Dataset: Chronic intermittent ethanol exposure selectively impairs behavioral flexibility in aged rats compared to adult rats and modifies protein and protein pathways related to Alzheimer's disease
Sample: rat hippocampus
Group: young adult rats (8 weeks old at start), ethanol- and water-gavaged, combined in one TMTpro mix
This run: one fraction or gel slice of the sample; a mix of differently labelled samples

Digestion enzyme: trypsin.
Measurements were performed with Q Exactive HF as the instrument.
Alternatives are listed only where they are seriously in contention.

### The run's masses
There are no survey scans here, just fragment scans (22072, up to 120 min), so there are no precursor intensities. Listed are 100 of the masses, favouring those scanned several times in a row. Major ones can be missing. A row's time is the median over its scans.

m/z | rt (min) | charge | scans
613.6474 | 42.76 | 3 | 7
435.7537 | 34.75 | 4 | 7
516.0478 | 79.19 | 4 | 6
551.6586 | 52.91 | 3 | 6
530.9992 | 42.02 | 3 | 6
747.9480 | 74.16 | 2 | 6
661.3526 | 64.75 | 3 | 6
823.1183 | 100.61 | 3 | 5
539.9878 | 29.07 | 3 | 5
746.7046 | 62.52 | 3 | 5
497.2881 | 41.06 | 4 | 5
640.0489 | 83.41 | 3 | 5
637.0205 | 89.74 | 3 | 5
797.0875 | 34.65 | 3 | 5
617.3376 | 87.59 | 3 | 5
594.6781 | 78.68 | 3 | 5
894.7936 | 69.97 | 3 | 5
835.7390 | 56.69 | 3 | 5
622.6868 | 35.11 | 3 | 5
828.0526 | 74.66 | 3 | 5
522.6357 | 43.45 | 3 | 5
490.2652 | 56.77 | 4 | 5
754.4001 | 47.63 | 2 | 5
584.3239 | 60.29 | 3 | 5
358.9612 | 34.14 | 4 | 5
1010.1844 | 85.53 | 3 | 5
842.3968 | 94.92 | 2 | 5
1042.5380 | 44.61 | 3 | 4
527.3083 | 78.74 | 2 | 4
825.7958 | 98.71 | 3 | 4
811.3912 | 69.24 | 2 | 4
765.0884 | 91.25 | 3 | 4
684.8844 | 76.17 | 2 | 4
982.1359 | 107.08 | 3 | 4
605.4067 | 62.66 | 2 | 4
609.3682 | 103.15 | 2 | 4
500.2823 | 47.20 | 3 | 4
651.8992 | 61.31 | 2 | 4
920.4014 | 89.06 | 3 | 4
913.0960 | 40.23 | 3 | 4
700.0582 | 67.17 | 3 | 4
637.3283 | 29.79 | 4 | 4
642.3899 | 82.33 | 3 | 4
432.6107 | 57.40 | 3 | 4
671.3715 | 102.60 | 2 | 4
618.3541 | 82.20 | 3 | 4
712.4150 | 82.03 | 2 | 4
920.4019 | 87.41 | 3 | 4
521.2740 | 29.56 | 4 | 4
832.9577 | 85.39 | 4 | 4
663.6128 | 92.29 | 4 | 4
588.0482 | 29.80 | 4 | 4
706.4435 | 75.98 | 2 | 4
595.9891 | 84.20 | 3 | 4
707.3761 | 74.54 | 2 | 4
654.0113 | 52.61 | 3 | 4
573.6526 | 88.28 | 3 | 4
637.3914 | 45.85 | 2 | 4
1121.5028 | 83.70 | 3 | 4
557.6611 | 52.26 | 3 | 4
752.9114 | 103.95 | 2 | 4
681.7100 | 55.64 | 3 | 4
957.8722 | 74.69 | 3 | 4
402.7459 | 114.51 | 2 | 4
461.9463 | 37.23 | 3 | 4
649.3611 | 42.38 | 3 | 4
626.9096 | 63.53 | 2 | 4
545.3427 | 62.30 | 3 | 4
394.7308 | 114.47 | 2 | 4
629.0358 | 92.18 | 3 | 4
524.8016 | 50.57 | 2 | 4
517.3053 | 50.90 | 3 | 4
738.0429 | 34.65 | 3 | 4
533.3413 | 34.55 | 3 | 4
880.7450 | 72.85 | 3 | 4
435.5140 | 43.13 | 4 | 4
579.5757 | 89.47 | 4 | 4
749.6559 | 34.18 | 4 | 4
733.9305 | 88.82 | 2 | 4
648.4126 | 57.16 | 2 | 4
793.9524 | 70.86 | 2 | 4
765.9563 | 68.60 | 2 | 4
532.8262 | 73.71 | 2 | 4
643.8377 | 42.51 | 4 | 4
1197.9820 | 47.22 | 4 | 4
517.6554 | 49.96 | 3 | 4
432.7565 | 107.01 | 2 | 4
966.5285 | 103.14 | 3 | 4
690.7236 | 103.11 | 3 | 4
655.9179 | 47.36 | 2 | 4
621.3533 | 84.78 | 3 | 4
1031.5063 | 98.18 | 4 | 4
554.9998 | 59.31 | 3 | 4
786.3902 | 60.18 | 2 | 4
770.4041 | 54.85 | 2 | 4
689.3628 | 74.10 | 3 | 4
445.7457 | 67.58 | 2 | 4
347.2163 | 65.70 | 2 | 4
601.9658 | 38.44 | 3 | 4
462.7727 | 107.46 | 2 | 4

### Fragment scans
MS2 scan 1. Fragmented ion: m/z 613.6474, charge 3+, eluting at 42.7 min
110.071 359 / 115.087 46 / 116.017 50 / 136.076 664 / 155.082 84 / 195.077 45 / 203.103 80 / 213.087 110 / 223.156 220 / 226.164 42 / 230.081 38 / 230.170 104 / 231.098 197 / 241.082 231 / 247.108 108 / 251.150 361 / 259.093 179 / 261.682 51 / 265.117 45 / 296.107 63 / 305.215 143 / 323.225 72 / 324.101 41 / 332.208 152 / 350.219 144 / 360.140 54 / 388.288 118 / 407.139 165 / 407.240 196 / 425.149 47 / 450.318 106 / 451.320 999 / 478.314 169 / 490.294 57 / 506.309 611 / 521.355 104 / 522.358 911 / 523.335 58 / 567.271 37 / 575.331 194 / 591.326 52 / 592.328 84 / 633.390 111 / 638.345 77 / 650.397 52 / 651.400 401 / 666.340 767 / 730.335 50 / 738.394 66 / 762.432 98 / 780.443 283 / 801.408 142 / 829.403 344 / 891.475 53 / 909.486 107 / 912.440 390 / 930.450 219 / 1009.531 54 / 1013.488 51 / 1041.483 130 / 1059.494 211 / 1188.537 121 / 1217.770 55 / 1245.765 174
Fragment matches: immonium H (110.071), immonium Y (136.076), int(TE-CO) (203.103), int(TE-H2O) (213.087), a2 (223.156), y1++ (226.164), int(TE) (231.098), int(EE-H2O) (241.082), int(YT-H2O) (247.108), b2 (251.150), int(EE) (259.093), y2++ (261.682), int(YT) (265.117), int(C(cam)Y-CO) (296.107), intact tag (305.215), int(C(cam)Y) (324.101), b3-H2O (332.208), b3 (350.219), int(TEE) (360.140), int(C(cam)YT-H2O) (407.139), b4 (407.240), int(C(cam)YT) (425.149), y1 (451.320), a5 (478.314), b5 (506.309), y2 (522.358), y3-H2O (633.390), a6 (638.345), y3 (651.400), b6 (666.340), y4-H2O (762.432), y4 (780.443), a7 (801.408), b7 (829.403), y5-H2O (891.475), y5 (909.486), b8-H2O (912.440), b8 (930.450), b9-H2O (1041.483), b9 (1059.494), b10 (1188.537)
Peptide candidates:
* HLVGVC(cam)YTEEEAK(tmtpro): 99%

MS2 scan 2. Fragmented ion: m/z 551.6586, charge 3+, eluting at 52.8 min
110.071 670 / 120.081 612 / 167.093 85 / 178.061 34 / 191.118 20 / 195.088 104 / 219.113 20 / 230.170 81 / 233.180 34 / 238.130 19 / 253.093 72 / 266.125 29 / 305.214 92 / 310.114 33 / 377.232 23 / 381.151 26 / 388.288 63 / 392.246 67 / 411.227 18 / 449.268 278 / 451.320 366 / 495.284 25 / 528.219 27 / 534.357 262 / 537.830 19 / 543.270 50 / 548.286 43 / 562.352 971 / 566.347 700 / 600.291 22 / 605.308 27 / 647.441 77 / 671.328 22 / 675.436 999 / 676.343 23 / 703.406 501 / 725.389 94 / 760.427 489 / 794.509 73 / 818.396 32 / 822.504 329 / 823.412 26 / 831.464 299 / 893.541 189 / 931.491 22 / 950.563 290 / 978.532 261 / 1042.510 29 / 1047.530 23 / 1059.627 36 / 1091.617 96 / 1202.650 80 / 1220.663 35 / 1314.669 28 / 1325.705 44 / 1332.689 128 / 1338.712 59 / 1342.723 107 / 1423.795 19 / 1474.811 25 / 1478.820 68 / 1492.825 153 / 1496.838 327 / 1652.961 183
Fragment matches: immonium H (110.071), immonium F (120.081), int(GH-CO) (167.093), int(FA-CO) (191.118), int(GH) (195.088), int(FA) (219.113), int(HD) (253.093), int(AGH) (266.125), intact tag (305.214), int(GHD) (310.114), int(AGHD) (381.151), b1 (392.246), b2 (449.268), y1 (451.320), a3 (534.357), b3 (562.352), y2 (566.347), a4 (647.441), b4 (675.436), y3 (703.406), y4 (760.427), a5 (794.509), b5 (822.504), y5 (831.464), b6 (893.541), b7 (950.563), y6 (978.532), y7 (1091.617), b9 (1202.650), prec (1652.961)
Peptide candidates:
* (tmtpro)-SGIIFAGHDK(tmtpro): 99%

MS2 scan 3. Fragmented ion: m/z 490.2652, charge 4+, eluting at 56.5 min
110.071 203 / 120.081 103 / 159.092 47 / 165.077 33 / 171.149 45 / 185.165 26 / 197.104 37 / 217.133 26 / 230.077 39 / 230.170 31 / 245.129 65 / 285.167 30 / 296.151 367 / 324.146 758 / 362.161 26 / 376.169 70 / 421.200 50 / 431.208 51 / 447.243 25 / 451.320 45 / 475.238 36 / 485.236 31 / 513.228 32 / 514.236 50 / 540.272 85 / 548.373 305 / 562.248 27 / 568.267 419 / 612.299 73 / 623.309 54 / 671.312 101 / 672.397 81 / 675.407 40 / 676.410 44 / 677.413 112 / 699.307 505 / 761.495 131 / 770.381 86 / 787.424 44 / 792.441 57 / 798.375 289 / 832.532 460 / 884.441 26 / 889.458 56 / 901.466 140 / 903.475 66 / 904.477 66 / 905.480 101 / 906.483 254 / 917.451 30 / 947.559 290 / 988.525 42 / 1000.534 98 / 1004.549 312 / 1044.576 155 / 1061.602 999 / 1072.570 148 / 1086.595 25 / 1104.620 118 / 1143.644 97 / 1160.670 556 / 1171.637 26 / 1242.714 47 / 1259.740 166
Fragment matches: immonium H (110.071), immonium F (120.081), immonium W (159.092), int(PF-CO) (217.133), int(ND) (230.077), int(PF) (245.129), int(AGR) (285.167), a2 (296.151), b2 (324.146), int(PFM) (376.169), b3 (421.200), int(WPF) (431.208), y1 (451.320), int(PFMV) (475.238), a4 (540.272), y2 (548.373), int(WPFM) (562.248), b4 (568.267), a5 (671.312), b5 (699.307), y4 (761.495), a6 (770.381), b6 (798.375), y5 (832.532), y6 (947.559), y7-NH3 (1044.576), y7 (1061.602), y8-NH3 (1143.644), y8 (1160.670), y9-NH3 (1242.714), y9 (1259.740)
Peptide candidates:
* HWPFMVVNDAGRPK(tmtpro): 99%

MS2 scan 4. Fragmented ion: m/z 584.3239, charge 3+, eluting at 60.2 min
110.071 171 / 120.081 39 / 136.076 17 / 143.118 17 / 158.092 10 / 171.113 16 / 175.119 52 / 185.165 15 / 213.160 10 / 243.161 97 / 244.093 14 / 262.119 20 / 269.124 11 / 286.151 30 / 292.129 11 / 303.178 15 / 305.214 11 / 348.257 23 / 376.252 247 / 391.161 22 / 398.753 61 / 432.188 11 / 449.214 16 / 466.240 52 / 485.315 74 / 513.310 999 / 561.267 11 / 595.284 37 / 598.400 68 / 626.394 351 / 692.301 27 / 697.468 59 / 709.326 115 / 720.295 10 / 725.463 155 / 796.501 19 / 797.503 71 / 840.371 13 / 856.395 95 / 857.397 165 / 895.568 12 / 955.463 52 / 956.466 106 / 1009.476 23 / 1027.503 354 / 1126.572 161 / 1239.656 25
Fragment matches: immonium H (110.071), immonium F (120.081), immonium Y (136.076), int(VA-CO) (143.118), y1-NH3 (158.092), int(VA) (171.113), y1 (175.119), int(LV-CO) (185.165), int(LV) (213.160), int(NE) (244.093), int(FN) (262.119), y2-NH3 (286.151), int(YQ) (292.129), y2 (303.178), intact tag (305.214), a1 (348.257), b1 (376.252), int(FNE) (391.161), b5++ (398.753), y3-NH3 (449.214), y3 (466.240), a2 (485.315), b2 (513.310), y4 (595.284), a3 (598.400), b3 (626.394), y5-NH3 (692.301), a4 (697.468), y5 (709.326), b4 (725.463), b5 (796.501), y6 (856.395), b6 (895.568), y7 (955.463), y8-NH3 (1009.476)
Peptide candidates:
* (tmtpro)-AHLVAVFNEYQR: 99%

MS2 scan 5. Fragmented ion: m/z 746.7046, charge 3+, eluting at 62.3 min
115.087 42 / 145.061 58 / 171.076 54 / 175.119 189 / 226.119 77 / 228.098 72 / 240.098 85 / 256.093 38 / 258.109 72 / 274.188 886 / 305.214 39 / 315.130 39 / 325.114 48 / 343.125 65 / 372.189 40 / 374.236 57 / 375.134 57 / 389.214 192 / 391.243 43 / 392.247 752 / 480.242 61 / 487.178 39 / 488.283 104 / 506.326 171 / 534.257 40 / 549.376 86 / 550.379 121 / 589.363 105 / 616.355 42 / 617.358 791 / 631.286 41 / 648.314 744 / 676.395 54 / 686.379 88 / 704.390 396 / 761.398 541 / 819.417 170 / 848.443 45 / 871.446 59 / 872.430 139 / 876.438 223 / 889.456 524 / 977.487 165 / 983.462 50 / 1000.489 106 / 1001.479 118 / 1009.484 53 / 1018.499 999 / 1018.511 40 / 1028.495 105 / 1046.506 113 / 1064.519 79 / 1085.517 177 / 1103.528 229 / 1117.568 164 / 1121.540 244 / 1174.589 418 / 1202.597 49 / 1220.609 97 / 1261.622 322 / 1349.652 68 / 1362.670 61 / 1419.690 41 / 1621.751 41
Fragment matches: int(SG) (145.061), y1 (175.119), int(PQ) (226.119), int(EQ-H2O) (240.098), int(EQ) (258.109), y2 (274.188), intact tag (305.214), y3-NH3 (372.189), int(C(cam)VD) (375.134), y3 (389.214), b1 (392.247), y4 (488.283), a3 (589.363), b3 (617.358), y5-NH3 (631.286), y5 (648.314), a4 (676.395), b4-H2O (686.379), b4 (704.390), y6 (761.398), b5 (819.417), a6 (848.443), y7-H2O (871.446), y7-NH3 (872.430), b6 (876.438), y7 (889.456), b7 (977.487), y8-H2O (1000.489), y8-NH3 (1001.479), y8 (1018.499), b8-H2O (1046.506), b8 (1064.519), b9-H2O (1103.528), y9 (1117.568), b9 (1121.540), y10 (1174.589), b10-H2O (1202.597), b10 (1220.609), y11 (1261.622), b11 (1349.652), y12 (1362.670), y13 (1419.690), y15 (1621.751)
Peptide candidates:
* (tmtpro)-SPQSN(deam)GTSGVEQIC(cam)VDVR: 99%

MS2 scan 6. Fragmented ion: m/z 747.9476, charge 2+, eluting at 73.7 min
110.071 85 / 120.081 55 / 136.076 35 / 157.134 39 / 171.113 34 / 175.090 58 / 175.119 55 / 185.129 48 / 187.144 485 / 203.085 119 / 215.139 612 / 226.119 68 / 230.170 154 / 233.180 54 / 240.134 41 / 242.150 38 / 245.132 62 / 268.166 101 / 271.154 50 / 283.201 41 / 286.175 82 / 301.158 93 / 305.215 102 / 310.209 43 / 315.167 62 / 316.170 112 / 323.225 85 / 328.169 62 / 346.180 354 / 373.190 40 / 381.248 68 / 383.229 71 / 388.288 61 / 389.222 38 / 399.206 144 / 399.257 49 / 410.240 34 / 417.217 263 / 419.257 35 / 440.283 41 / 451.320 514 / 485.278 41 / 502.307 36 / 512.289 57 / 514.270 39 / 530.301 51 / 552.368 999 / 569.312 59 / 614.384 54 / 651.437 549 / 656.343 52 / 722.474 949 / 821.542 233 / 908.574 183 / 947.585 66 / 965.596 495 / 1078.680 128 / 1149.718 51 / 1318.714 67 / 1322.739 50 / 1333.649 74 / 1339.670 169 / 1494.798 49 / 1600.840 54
Fragment matches: int(AL-CO) (157.134), int(LG) (171.113), int(MA-CO) (175.090), int(AL) (185.129), a2 (187.144), int(MA) (203.085), b2 (215.139), int(ALG) (242.150), int(LM) (245.132), intact tag (305.215), int(GSVA) (315.167), int(LMA) (316.170), b3-H2O (328.169), b3 (346.180), int(MALG) (373.190), a4 (389.222), b4-H2O (399.206), b4 (417.217), y1 (451.320), a5 (502.307), b5-H2O (512.289), b5 (530.301), y2 (552.368), b6-H2O (569.312), y3 (651.437), b7-H2O (656.343), y4 (722.474), y5 (821.542), y6 (908.574), y7-H2O (947.585), y7 (965.596), y8 (1078.680), y9 (1149.718)
Peptide candidates:
* TLMALGSVAVTK(tmtpro): 99%

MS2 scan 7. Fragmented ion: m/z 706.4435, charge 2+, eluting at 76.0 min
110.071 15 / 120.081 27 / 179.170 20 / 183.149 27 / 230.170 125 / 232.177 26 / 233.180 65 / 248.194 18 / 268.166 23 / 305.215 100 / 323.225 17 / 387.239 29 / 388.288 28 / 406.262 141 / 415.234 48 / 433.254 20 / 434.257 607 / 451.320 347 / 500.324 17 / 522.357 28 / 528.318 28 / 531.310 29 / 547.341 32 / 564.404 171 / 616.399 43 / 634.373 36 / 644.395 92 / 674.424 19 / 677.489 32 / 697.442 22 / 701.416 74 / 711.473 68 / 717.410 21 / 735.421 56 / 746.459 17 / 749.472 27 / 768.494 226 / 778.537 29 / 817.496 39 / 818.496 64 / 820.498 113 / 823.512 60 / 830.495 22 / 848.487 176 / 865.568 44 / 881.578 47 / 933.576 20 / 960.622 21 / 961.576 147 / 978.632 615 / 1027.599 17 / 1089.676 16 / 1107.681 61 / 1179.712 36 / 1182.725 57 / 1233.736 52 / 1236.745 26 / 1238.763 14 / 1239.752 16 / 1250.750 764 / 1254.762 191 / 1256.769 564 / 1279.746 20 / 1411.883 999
Fragment matches: immonium F (120.081), int(PLG) (268.166), intact tag (305.215), a1 (406.262), int(PLGF) (415.234), b1 (434.257), y1 (451.320), int(PLGFI) (528.318), b2 (531.310), y2 (564.404), a3 (616.399), b3 (644.395), prec-H2O++ (697.442), b4 (701.416), y3 (711.473), y4 (768.494), b5 (848.487), y5 (881.578), a6 (933.576), b6 (961.576), y6 (978.632), prec (1411.883)
Peptide candidates:
* (tmtpro)-EPLGFIK(tmtpro): 99%

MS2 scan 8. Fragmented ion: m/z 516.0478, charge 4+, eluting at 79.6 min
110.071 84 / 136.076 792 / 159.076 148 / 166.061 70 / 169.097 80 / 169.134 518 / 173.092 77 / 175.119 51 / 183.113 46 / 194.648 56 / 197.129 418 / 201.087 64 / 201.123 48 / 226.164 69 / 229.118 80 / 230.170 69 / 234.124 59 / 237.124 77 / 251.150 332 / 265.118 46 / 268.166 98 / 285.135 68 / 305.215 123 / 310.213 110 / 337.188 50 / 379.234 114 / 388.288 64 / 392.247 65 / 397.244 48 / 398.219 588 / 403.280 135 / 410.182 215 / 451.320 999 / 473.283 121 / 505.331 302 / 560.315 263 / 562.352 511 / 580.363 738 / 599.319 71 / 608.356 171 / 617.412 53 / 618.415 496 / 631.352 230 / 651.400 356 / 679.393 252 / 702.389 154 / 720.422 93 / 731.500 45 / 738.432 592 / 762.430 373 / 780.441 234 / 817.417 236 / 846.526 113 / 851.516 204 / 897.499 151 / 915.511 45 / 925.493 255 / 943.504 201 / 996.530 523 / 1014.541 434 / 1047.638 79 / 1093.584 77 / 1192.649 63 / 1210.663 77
Fragment matches: immonium H (110.071), immonium Y (136.076), int(SA) (159.076), int(AP) (169.097), int(PV-CO) (169.134), int(AT) (173.092), int(IS-H2O) (183.113), int(PV) (197.129), int(AE) (201.087), int(IS) (201.123), y1++ (226.164), int(TY-CO) (237.124), b2 (251.150), int(TY) (265.118), int(APV) (268.166), int(HF) (285.135), intact tag (305.215), int(PVI) (310.213), int(PVIS) (397.244), b3 (398.219), y1 (451.320), y2-H2O (562.352), y2 (580.363), b5 (608.356), y3 (651.400), b6 (679.393), y4-H2O (720.422), y4 (738.432), b7-H2O (762.430), b7 (780.441), y5 (851.516), y14-NH3++ (897.499), a8 (915.511), b8-H2O (925.493), b8 (943.504), b9-H2O (996.530), b9 (1014.541), y7 (1047.638), b10-H2O (1093.584), b11-H2O (1192.649), b11 (1210.663)
Peptide candidates:
* IHFPLATYAPVISAEK(tmtpro): 99%

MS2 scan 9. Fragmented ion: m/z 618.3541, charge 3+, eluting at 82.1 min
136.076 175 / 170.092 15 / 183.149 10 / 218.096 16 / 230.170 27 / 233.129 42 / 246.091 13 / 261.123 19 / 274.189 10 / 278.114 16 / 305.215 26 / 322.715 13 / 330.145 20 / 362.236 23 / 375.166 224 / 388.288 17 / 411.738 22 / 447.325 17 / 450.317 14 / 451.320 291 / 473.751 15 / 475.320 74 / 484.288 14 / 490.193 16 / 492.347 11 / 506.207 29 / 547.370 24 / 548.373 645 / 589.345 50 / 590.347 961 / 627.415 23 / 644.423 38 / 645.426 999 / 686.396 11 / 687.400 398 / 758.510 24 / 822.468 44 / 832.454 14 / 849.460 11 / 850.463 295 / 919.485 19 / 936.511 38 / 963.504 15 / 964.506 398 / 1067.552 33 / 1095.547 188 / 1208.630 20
Fragment matches: immonium Y (136.076), int(NM-CO) (218.096), int(PY-CO) (233.129), int(NM) (246.091), int(PY) (261.123), int(YN) (278.114), intact tag (305.215), b1 (362.236), int(PYN) (375.166), a2 (447.325), y1 (451.320), b2 (475.320), int(DPYN) (490.193), int(PYNM) (506.207), y2 (548.373), b3 (590.347), y3-H2O (627.415), y3 (645.426), b4 (687.400), y4 (758.510), a5 (822.468), b5-H2O (832.454), b5 (850.463), a6 (936.511), b6 (964.506), a7 (1067.552), b7 (1095.547), b8 (1208.630)
Peptide candidates:
* (tmtpro)-GLDPYNMLPPK(tmtpro): 99%

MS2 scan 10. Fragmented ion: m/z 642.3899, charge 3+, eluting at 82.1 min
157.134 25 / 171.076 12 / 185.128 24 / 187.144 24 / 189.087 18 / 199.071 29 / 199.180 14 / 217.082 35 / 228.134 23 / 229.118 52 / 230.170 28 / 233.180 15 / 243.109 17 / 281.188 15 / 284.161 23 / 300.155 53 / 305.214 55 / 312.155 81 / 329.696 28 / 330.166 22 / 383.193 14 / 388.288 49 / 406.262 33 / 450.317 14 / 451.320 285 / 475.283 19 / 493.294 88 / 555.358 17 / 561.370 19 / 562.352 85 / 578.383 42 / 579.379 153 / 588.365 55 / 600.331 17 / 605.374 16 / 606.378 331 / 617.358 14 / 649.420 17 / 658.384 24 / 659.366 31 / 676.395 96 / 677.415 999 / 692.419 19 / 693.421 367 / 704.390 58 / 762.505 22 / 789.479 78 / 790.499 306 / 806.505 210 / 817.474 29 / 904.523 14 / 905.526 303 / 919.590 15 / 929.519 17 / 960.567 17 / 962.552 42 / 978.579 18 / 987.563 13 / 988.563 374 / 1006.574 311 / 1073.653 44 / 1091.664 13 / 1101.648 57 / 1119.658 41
Fragment matches: int(IA-CO) (157.134), int(IA) (185.128), int(DT-CO) (189.087), int(DT-H2O) (199.071), int(DT) (217.082), int(IN) (228.134), int(ID) (229.118), int(NQ) (243.109), int(AID) (300.155), intact tag (305.214), int(IDT-H2O) (312.155), int(IDT) (330.166), b1 (406.262), y1 (451.320), b2-H2O (475.283), b2 (493.294), y2-H2O (561.370), y2-NH3 (562.352), a3 (578.383), y2 (579.379), b3-H2O (588.365), b3 (606.378), a4 (649.420), y3-NH3 (676.395), b4 (677.415), y3 (693.421), a5 (762.505), y4-NH3 (789.479), b5 (790.499), y4 (806.505), b6 (905.526), y5 (919.590), a7 (978.579), b7-H2O (988.563), b7 (1006.574), a8 (1091.664), b8-H2O (1101.648), b8 (1119.658)
Peptide candidates:
* (tmtpro)-TSIAIDTIINQK(tmtpro): 99%

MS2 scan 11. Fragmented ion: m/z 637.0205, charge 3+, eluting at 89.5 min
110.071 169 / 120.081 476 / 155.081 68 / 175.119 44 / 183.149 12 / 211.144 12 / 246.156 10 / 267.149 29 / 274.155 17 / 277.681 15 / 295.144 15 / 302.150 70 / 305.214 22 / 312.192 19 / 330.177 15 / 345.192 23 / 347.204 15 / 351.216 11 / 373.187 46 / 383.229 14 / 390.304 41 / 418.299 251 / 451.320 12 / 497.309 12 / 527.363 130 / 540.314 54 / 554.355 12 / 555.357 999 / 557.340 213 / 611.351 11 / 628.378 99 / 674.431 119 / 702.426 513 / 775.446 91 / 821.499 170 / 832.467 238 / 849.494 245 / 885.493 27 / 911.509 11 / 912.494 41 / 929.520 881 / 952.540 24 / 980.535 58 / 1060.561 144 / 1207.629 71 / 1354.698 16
Fragment matches: immonium H (110.071), immonium F (120.081), int(PG) (155.081), y1 (175.119), int(PL-CO) (183.149), int(PL) (211.144), y2 (246.156), int(FF-CO) (267.149), int(FF) (295.144), int(PGF) (302.150), intact tag (305.214), int(PLT) (312.192), y3-NH3 (330.177), y3 (347.204), int(PGFA) (373.187), int(APLT) (383.229), a1 (390.304), b1 (418.299), a2 (527.363), y5-NH3 (540.314), b2 (555.357), y5 (557.340), y6-NH3 (611.351), y6 (628.378), a3 (674.431), b3 (702.426), y7 (775.446), a4 (821.499), y8 (832.467), b4 (849.494), y9-H2O (911.509), y9-NH3 (912.494), y9 (929.520), a5 (952.540), b5 (980.535), y10 (1060.561), y11 (1207.629), y12 (1354.698)
Peptide candidates:
* (tmtpro)-LHFFMPGFAPLTAR: 99%

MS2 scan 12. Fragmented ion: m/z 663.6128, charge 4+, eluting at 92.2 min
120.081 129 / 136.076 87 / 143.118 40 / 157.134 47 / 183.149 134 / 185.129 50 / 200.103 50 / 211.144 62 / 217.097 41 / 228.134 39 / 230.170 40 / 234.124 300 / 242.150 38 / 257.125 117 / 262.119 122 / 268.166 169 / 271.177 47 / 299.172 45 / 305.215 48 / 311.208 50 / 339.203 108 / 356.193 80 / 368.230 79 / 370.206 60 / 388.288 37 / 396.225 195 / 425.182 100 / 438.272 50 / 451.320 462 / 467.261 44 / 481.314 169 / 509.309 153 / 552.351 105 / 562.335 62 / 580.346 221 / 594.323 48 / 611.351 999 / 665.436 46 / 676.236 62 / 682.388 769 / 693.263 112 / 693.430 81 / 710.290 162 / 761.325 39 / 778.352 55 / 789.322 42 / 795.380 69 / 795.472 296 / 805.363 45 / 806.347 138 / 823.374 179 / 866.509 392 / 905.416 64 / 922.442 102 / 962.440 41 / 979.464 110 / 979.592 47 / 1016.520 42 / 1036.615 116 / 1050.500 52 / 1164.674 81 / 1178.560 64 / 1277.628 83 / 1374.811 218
Fragment matches: immonium F (120.081), immonium Y (136.076), int(IA-CO) (157.134), int(PL-CO) (183.149), int(IA) (185.129), int(AQ) (200.103), int(PL) (211.144), int(QV) (228.134), a2 (234.124), int(LGA) (242.150), int(GAQ) (257.125), b2 (262.119), int(PLG) (268.166), int(AQV) (299.172), intact tag (305.215), int(PLGA) (339.203), int(VGAQ) (356.193), int(AQVP) (396.225), b3 (425.182), int(QVPL) (438.272), y1 (451.320), int(PLGAGI) (509.309), y2-NH3 (594.323), y2 (611.351), y3 (682.388), b7-NH3 (693.263), b7 (710.290), a8 (795.380), y4 (795.472), b8-H2O (805.363), b8-NH3 (806.347), b8 (823.374), y5 (866.509), b9-NH3 (905.416), b9 (922.442), b10-NH3 (962.440), b10 (979.464), y6 (979.592), y7 (1036.615), b11 (1050.500), y9 (1164.674), b12 (1178.560), b13 (1277.628), y11 (1374.811)
Peptide candidates:
* NFYGGNGIVGAQVPLGAGIALAC(cam)K(tmtpro): 99%

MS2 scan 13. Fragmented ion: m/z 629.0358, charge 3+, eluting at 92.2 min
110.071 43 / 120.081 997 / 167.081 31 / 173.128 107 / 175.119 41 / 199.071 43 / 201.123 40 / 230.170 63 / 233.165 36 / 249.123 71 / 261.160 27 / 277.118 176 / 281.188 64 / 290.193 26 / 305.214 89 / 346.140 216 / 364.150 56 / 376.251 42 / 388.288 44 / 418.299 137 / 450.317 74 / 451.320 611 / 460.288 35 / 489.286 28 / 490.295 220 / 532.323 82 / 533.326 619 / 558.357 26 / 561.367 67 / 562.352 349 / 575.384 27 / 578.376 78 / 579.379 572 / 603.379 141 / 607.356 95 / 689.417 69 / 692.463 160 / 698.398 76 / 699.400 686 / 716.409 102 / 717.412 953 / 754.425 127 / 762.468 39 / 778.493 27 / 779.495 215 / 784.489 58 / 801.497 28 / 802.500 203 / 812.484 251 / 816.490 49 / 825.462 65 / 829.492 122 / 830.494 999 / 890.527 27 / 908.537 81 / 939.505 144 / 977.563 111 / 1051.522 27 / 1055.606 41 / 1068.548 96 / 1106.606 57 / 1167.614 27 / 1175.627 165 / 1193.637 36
Fragment matches: immonium F (120.081), int(SI-CO) (173.128), int(SI) (201.123), int(IF-CO) (233.165), int(FE-CO) (249.123), int(IF) (261.160), int(FE) (277.118), y2++ (290.193), intact tag (305.214), int(FES-H2O) (346.140), int(FES) (364.150), b1 (418.299), y1 (451.320), b2 (533.326), y2-H2O (561.367), y2-NH3 (562.352), y2 (579.379), a4 (689.417), y3 (692.463), b4-H2O (699.400), b4 (717.412), y4-NH3 (762.468), y4 (779.495), a5 (802.500), b5-H2O (812.484), b5 (830.494), y5-H2O (890.527), y5 (908.537), b6 (977.563), y6 (1055.606), b7 (1106.606), b8-H2O (1175.627), b8 (1193.637)
Peptide candidates:
* (tmtpro)-LDPSIFESLQK(tmtpro): 99%
Likely also present: (tmtpro)-ANINVENAFFTLAR (3+, m/z 628.68): y1 (175.119), y4 (460.288), b2 (490.295), b3 (603.379), y5 (607.356), y6 (754.425), b5 (816.490), y7 (825.462), y8 (939.505), y9 (1068.548), y10 (1167.614)

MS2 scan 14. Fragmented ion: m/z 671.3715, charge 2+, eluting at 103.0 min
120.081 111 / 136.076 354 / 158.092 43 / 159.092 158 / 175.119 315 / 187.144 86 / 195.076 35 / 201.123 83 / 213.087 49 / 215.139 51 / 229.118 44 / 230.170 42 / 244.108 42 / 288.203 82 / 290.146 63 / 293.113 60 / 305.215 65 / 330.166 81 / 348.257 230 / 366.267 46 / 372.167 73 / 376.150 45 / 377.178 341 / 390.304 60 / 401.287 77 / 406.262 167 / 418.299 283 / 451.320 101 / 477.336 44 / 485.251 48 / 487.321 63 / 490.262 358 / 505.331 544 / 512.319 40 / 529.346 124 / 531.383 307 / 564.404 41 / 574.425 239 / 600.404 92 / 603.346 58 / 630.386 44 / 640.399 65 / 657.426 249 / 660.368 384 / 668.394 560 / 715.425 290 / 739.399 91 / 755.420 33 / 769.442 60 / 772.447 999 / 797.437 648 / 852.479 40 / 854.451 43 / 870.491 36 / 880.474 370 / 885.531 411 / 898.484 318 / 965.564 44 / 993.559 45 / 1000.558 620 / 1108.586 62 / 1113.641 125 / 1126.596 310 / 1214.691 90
Fragment matches: y1-NH3 (158.092), y1 (175.119), y2 (290.146), intact tag (305.215), y3 (377.178), a1 (390.304), b1 (418.299), y4 (490.262), b2 (531.383), y5 (603.346), y6 (660.368), b4 (739.399), b5 (852.479), b6 (965.564)
Peptide candidates:
* (tmtpro)-LLC(triox)GLLSDR: 90%

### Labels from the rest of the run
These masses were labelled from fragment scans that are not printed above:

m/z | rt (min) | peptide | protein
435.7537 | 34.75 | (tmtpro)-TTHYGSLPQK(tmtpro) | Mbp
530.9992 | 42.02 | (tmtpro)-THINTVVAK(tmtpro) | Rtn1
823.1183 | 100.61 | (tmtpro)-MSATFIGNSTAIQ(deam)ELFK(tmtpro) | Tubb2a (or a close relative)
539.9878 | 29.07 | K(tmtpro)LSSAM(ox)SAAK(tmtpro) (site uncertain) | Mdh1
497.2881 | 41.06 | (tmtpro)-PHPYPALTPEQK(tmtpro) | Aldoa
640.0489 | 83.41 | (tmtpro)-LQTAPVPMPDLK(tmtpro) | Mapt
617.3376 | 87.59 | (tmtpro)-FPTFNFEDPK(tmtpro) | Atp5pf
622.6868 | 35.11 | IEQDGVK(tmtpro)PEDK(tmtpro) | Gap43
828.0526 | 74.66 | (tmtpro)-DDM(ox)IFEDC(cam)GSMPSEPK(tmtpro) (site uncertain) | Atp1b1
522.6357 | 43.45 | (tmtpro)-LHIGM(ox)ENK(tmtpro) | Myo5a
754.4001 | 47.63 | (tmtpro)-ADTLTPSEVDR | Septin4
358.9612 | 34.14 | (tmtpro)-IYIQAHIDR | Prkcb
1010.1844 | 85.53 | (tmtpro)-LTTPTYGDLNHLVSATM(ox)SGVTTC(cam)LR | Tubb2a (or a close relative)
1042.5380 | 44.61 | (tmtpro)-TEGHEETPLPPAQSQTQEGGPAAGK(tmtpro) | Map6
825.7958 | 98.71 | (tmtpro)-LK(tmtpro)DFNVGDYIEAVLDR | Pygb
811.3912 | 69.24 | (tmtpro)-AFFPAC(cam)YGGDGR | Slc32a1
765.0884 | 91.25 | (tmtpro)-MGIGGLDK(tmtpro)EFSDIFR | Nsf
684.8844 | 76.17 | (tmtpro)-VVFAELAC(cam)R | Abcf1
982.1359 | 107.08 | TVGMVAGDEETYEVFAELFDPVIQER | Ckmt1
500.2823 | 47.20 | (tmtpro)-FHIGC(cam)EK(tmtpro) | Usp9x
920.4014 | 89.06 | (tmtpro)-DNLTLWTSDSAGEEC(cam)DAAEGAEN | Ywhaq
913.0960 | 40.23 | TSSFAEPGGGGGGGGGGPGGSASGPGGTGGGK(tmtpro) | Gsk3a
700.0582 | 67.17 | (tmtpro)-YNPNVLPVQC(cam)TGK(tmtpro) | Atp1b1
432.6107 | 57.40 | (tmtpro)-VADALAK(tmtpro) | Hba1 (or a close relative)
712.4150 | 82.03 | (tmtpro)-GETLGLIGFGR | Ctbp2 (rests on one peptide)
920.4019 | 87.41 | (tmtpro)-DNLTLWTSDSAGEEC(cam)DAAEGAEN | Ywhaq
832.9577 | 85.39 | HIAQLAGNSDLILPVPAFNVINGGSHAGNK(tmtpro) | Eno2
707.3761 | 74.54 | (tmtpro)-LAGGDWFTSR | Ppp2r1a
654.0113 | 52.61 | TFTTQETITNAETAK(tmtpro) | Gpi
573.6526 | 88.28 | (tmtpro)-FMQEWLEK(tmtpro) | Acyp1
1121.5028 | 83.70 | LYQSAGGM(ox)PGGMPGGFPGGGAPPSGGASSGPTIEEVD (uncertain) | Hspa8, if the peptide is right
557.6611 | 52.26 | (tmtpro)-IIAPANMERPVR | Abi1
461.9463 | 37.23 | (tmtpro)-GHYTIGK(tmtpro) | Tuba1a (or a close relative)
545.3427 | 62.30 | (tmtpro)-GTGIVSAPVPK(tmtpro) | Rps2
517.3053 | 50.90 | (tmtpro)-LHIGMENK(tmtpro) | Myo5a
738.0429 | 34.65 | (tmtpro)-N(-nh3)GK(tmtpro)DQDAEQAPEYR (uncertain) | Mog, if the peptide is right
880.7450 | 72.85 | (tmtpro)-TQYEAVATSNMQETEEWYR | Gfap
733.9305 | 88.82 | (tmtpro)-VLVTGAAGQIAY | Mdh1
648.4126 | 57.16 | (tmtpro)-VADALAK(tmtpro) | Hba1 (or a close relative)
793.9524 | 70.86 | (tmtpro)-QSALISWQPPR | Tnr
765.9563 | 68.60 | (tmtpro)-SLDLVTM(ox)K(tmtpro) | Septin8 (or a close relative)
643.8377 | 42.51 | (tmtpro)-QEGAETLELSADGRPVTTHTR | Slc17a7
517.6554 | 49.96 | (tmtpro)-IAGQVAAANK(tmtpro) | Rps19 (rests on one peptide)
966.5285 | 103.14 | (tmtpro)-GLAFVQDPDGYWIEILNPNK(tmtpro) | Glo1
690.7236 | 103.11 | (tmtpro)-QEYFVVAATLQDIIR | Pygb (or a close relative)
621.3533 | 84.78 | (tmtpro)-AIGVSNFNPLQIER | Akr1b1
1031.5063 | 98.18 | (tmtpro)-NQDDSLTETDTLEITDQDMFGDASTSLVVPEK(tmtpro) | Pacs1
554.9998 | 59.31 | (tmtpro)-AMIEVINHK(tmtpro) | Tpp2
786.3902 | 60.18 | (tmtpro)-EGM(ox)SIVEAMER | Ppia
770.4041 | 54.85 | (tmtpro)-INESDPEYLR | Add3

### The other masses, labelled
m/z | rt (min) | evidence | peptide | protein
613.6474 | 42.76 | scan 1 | HLVGVC(cam)YTEEEAK(tmtpro) | Cyc1
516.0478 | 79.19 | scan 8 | IHFPLATYAPVISAEK(tmtpro) | Tuba1a (or a close relative)
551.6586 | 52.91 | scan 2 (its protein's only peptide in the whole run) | (tmtpro)-SGIIFAGHDK(tmtpro) | Lsamp (rests on one peptide)
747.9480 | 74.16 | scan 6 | TLMALGSVAVTK(tmtpro) | Tagln3
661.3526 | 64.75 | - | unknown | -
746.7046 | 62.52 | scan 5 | (tmtpro)-SPQSN(deam)GTSGVEQIC(cam)VDVR | Gpm6b
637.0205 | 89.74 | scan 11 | (tmtpro)-LHFFMPGFAPLTAR | Tubb3
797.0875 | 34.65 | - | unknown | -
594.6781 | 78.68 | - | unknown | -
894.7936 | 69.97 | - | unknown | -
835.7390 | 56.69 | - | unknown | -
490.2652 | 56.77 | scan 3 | HWPFMVVNDAGRPK(tmtpro) | Hspa8
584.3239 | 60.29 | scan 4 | (tmtpro)-AHLVAVFNEYQR | Anxa11
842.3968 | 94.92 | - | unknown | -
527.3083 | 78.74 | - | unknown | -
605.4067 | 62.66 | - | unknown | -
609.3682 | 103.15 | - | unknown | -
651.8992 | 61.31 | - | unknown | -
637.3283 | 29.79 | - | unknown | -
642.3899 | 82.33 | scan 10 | (tmtpro)-TSIAIDTIINQK(tmtpro) | Atp5f1a
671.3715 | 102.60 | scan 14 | (tmtpro)-LLC(triox)GLLSDR | Mif
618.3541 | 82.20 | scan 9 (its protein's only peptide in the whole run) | (tmtpro)-GLDPYNMLPPK(tmtpro) | Cox5b (rests on one peptide)
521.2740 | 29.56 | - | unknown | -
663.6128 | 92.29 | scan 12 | NFYGGNGIVGAQVPLGAGIALAC(cam)K(tmtpro) | Pdha1
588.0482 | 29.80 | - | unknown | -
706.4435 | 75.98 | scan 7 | (tmtpro)-EPLGFIK(tmtpro) | Sypl
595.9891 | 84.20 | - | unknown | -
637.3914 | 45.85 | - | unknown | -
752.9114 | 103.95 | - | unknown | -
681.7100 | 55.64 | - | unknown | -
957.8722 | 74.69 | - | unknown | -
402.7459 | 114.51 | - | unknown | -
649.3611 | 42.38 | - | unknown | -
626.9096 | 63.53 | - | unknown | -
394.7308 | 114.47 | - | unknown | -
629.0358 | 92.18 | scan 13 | (tmtpro)-LDPSIFESLQK(tmtpro) | Ruvbl1
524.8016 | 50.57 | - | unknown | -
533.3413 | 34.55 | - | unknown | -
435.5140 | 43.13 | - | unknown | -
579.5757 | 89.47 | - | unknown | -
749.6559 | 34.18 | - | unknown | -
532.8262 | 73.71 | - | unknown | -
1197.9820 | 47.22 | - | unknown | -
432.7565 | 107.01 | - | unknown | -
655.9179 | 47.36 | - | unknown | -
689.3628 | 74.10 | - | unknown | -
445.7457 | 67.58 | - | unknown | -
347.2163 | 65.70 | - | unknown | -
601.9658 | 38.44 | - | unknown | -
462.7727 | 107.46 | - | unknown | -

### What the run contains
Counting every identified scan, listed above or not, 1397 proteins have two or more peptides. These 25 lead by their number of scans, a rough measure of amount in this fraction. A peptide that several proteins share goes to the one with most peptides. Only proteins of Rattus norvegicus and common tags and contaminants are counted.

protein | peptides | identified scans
Actin, cytoplasmic 2 (Actg1, P63259) | 10 | 111
Tubulin beta-2A chain (Tubb2a, P85108) | 22 | 78
Tubulin alpha-1A chain (Tuba1a, P68370) (or a close relative) | 21 | 64
Spectrin alpha chain, non-erythrocytic 1 (Sptan1, P16086) | 35 | 54
Glyceraldehyde-3-phosphate dehydrogenase (Gapdh, P04797) | 17 | 53
Myelin proteolipid protein (Plp1, P60203) | 8 | 46
Clathrin heavy chain 1 (Cltc, P11442) | 29 | 42
14-3-3 protein zeta/delta (Ywhaz, P63102) | 7 | 39
Spectrin beta chain (Sptbn1, A6JQC5) | 25 | 38
ATP synthase F(1) complex subunit alpha, mitochondrial (Atp5f1a, P15999) | 17 | 38
Microtubule-associated protein 1A (Map1a, P34926) | 20 | 37
Microtubule-associated protein 2 (Map2, P15146) | 22 | 36
Syntaxin-binding protein 1 (Stxbp1, P61765) | 14 | 36
Cytoplasmic dynein 1 heavy chain 1 (Dync1h1, P38650) | 26 | 33
Heat shock cognate 71 kDa protein (Hspa8, P63018) | 17 | 32
Sodium/potassium-transporting ATPase subunit beta-1 (Atp1b1, P07340) | 10 | 32
Spectrin beta chain, non-erythrocytic 2 (Sptbn2, Q9QWN8) | 20 | 30
Plectin (Plec, P30427) | 21 | 28
Dihydropyrimidinase-related protein 2 (Dpysl2, P47942) | 5 | 28
Phosphoglycerate kinase 1 (Pgk1, P16617) | 15 | 27
Microtubule-associated protein 1B (Map1b, P15205) | 18 | 25
Dynamin-1 (Dnm1, P21575) | 17 | 25
Calcineurin subunit B type 1 (Ppp3r1, P63100) | 3 | 25
ATP synthase F(1) complex catalytic subunit beta, mitochondrial (Atp5f1b, P10719) | 16 | 24
ADP/ATP translocase 1 (Slc25a4, Q05962) | 15 | 24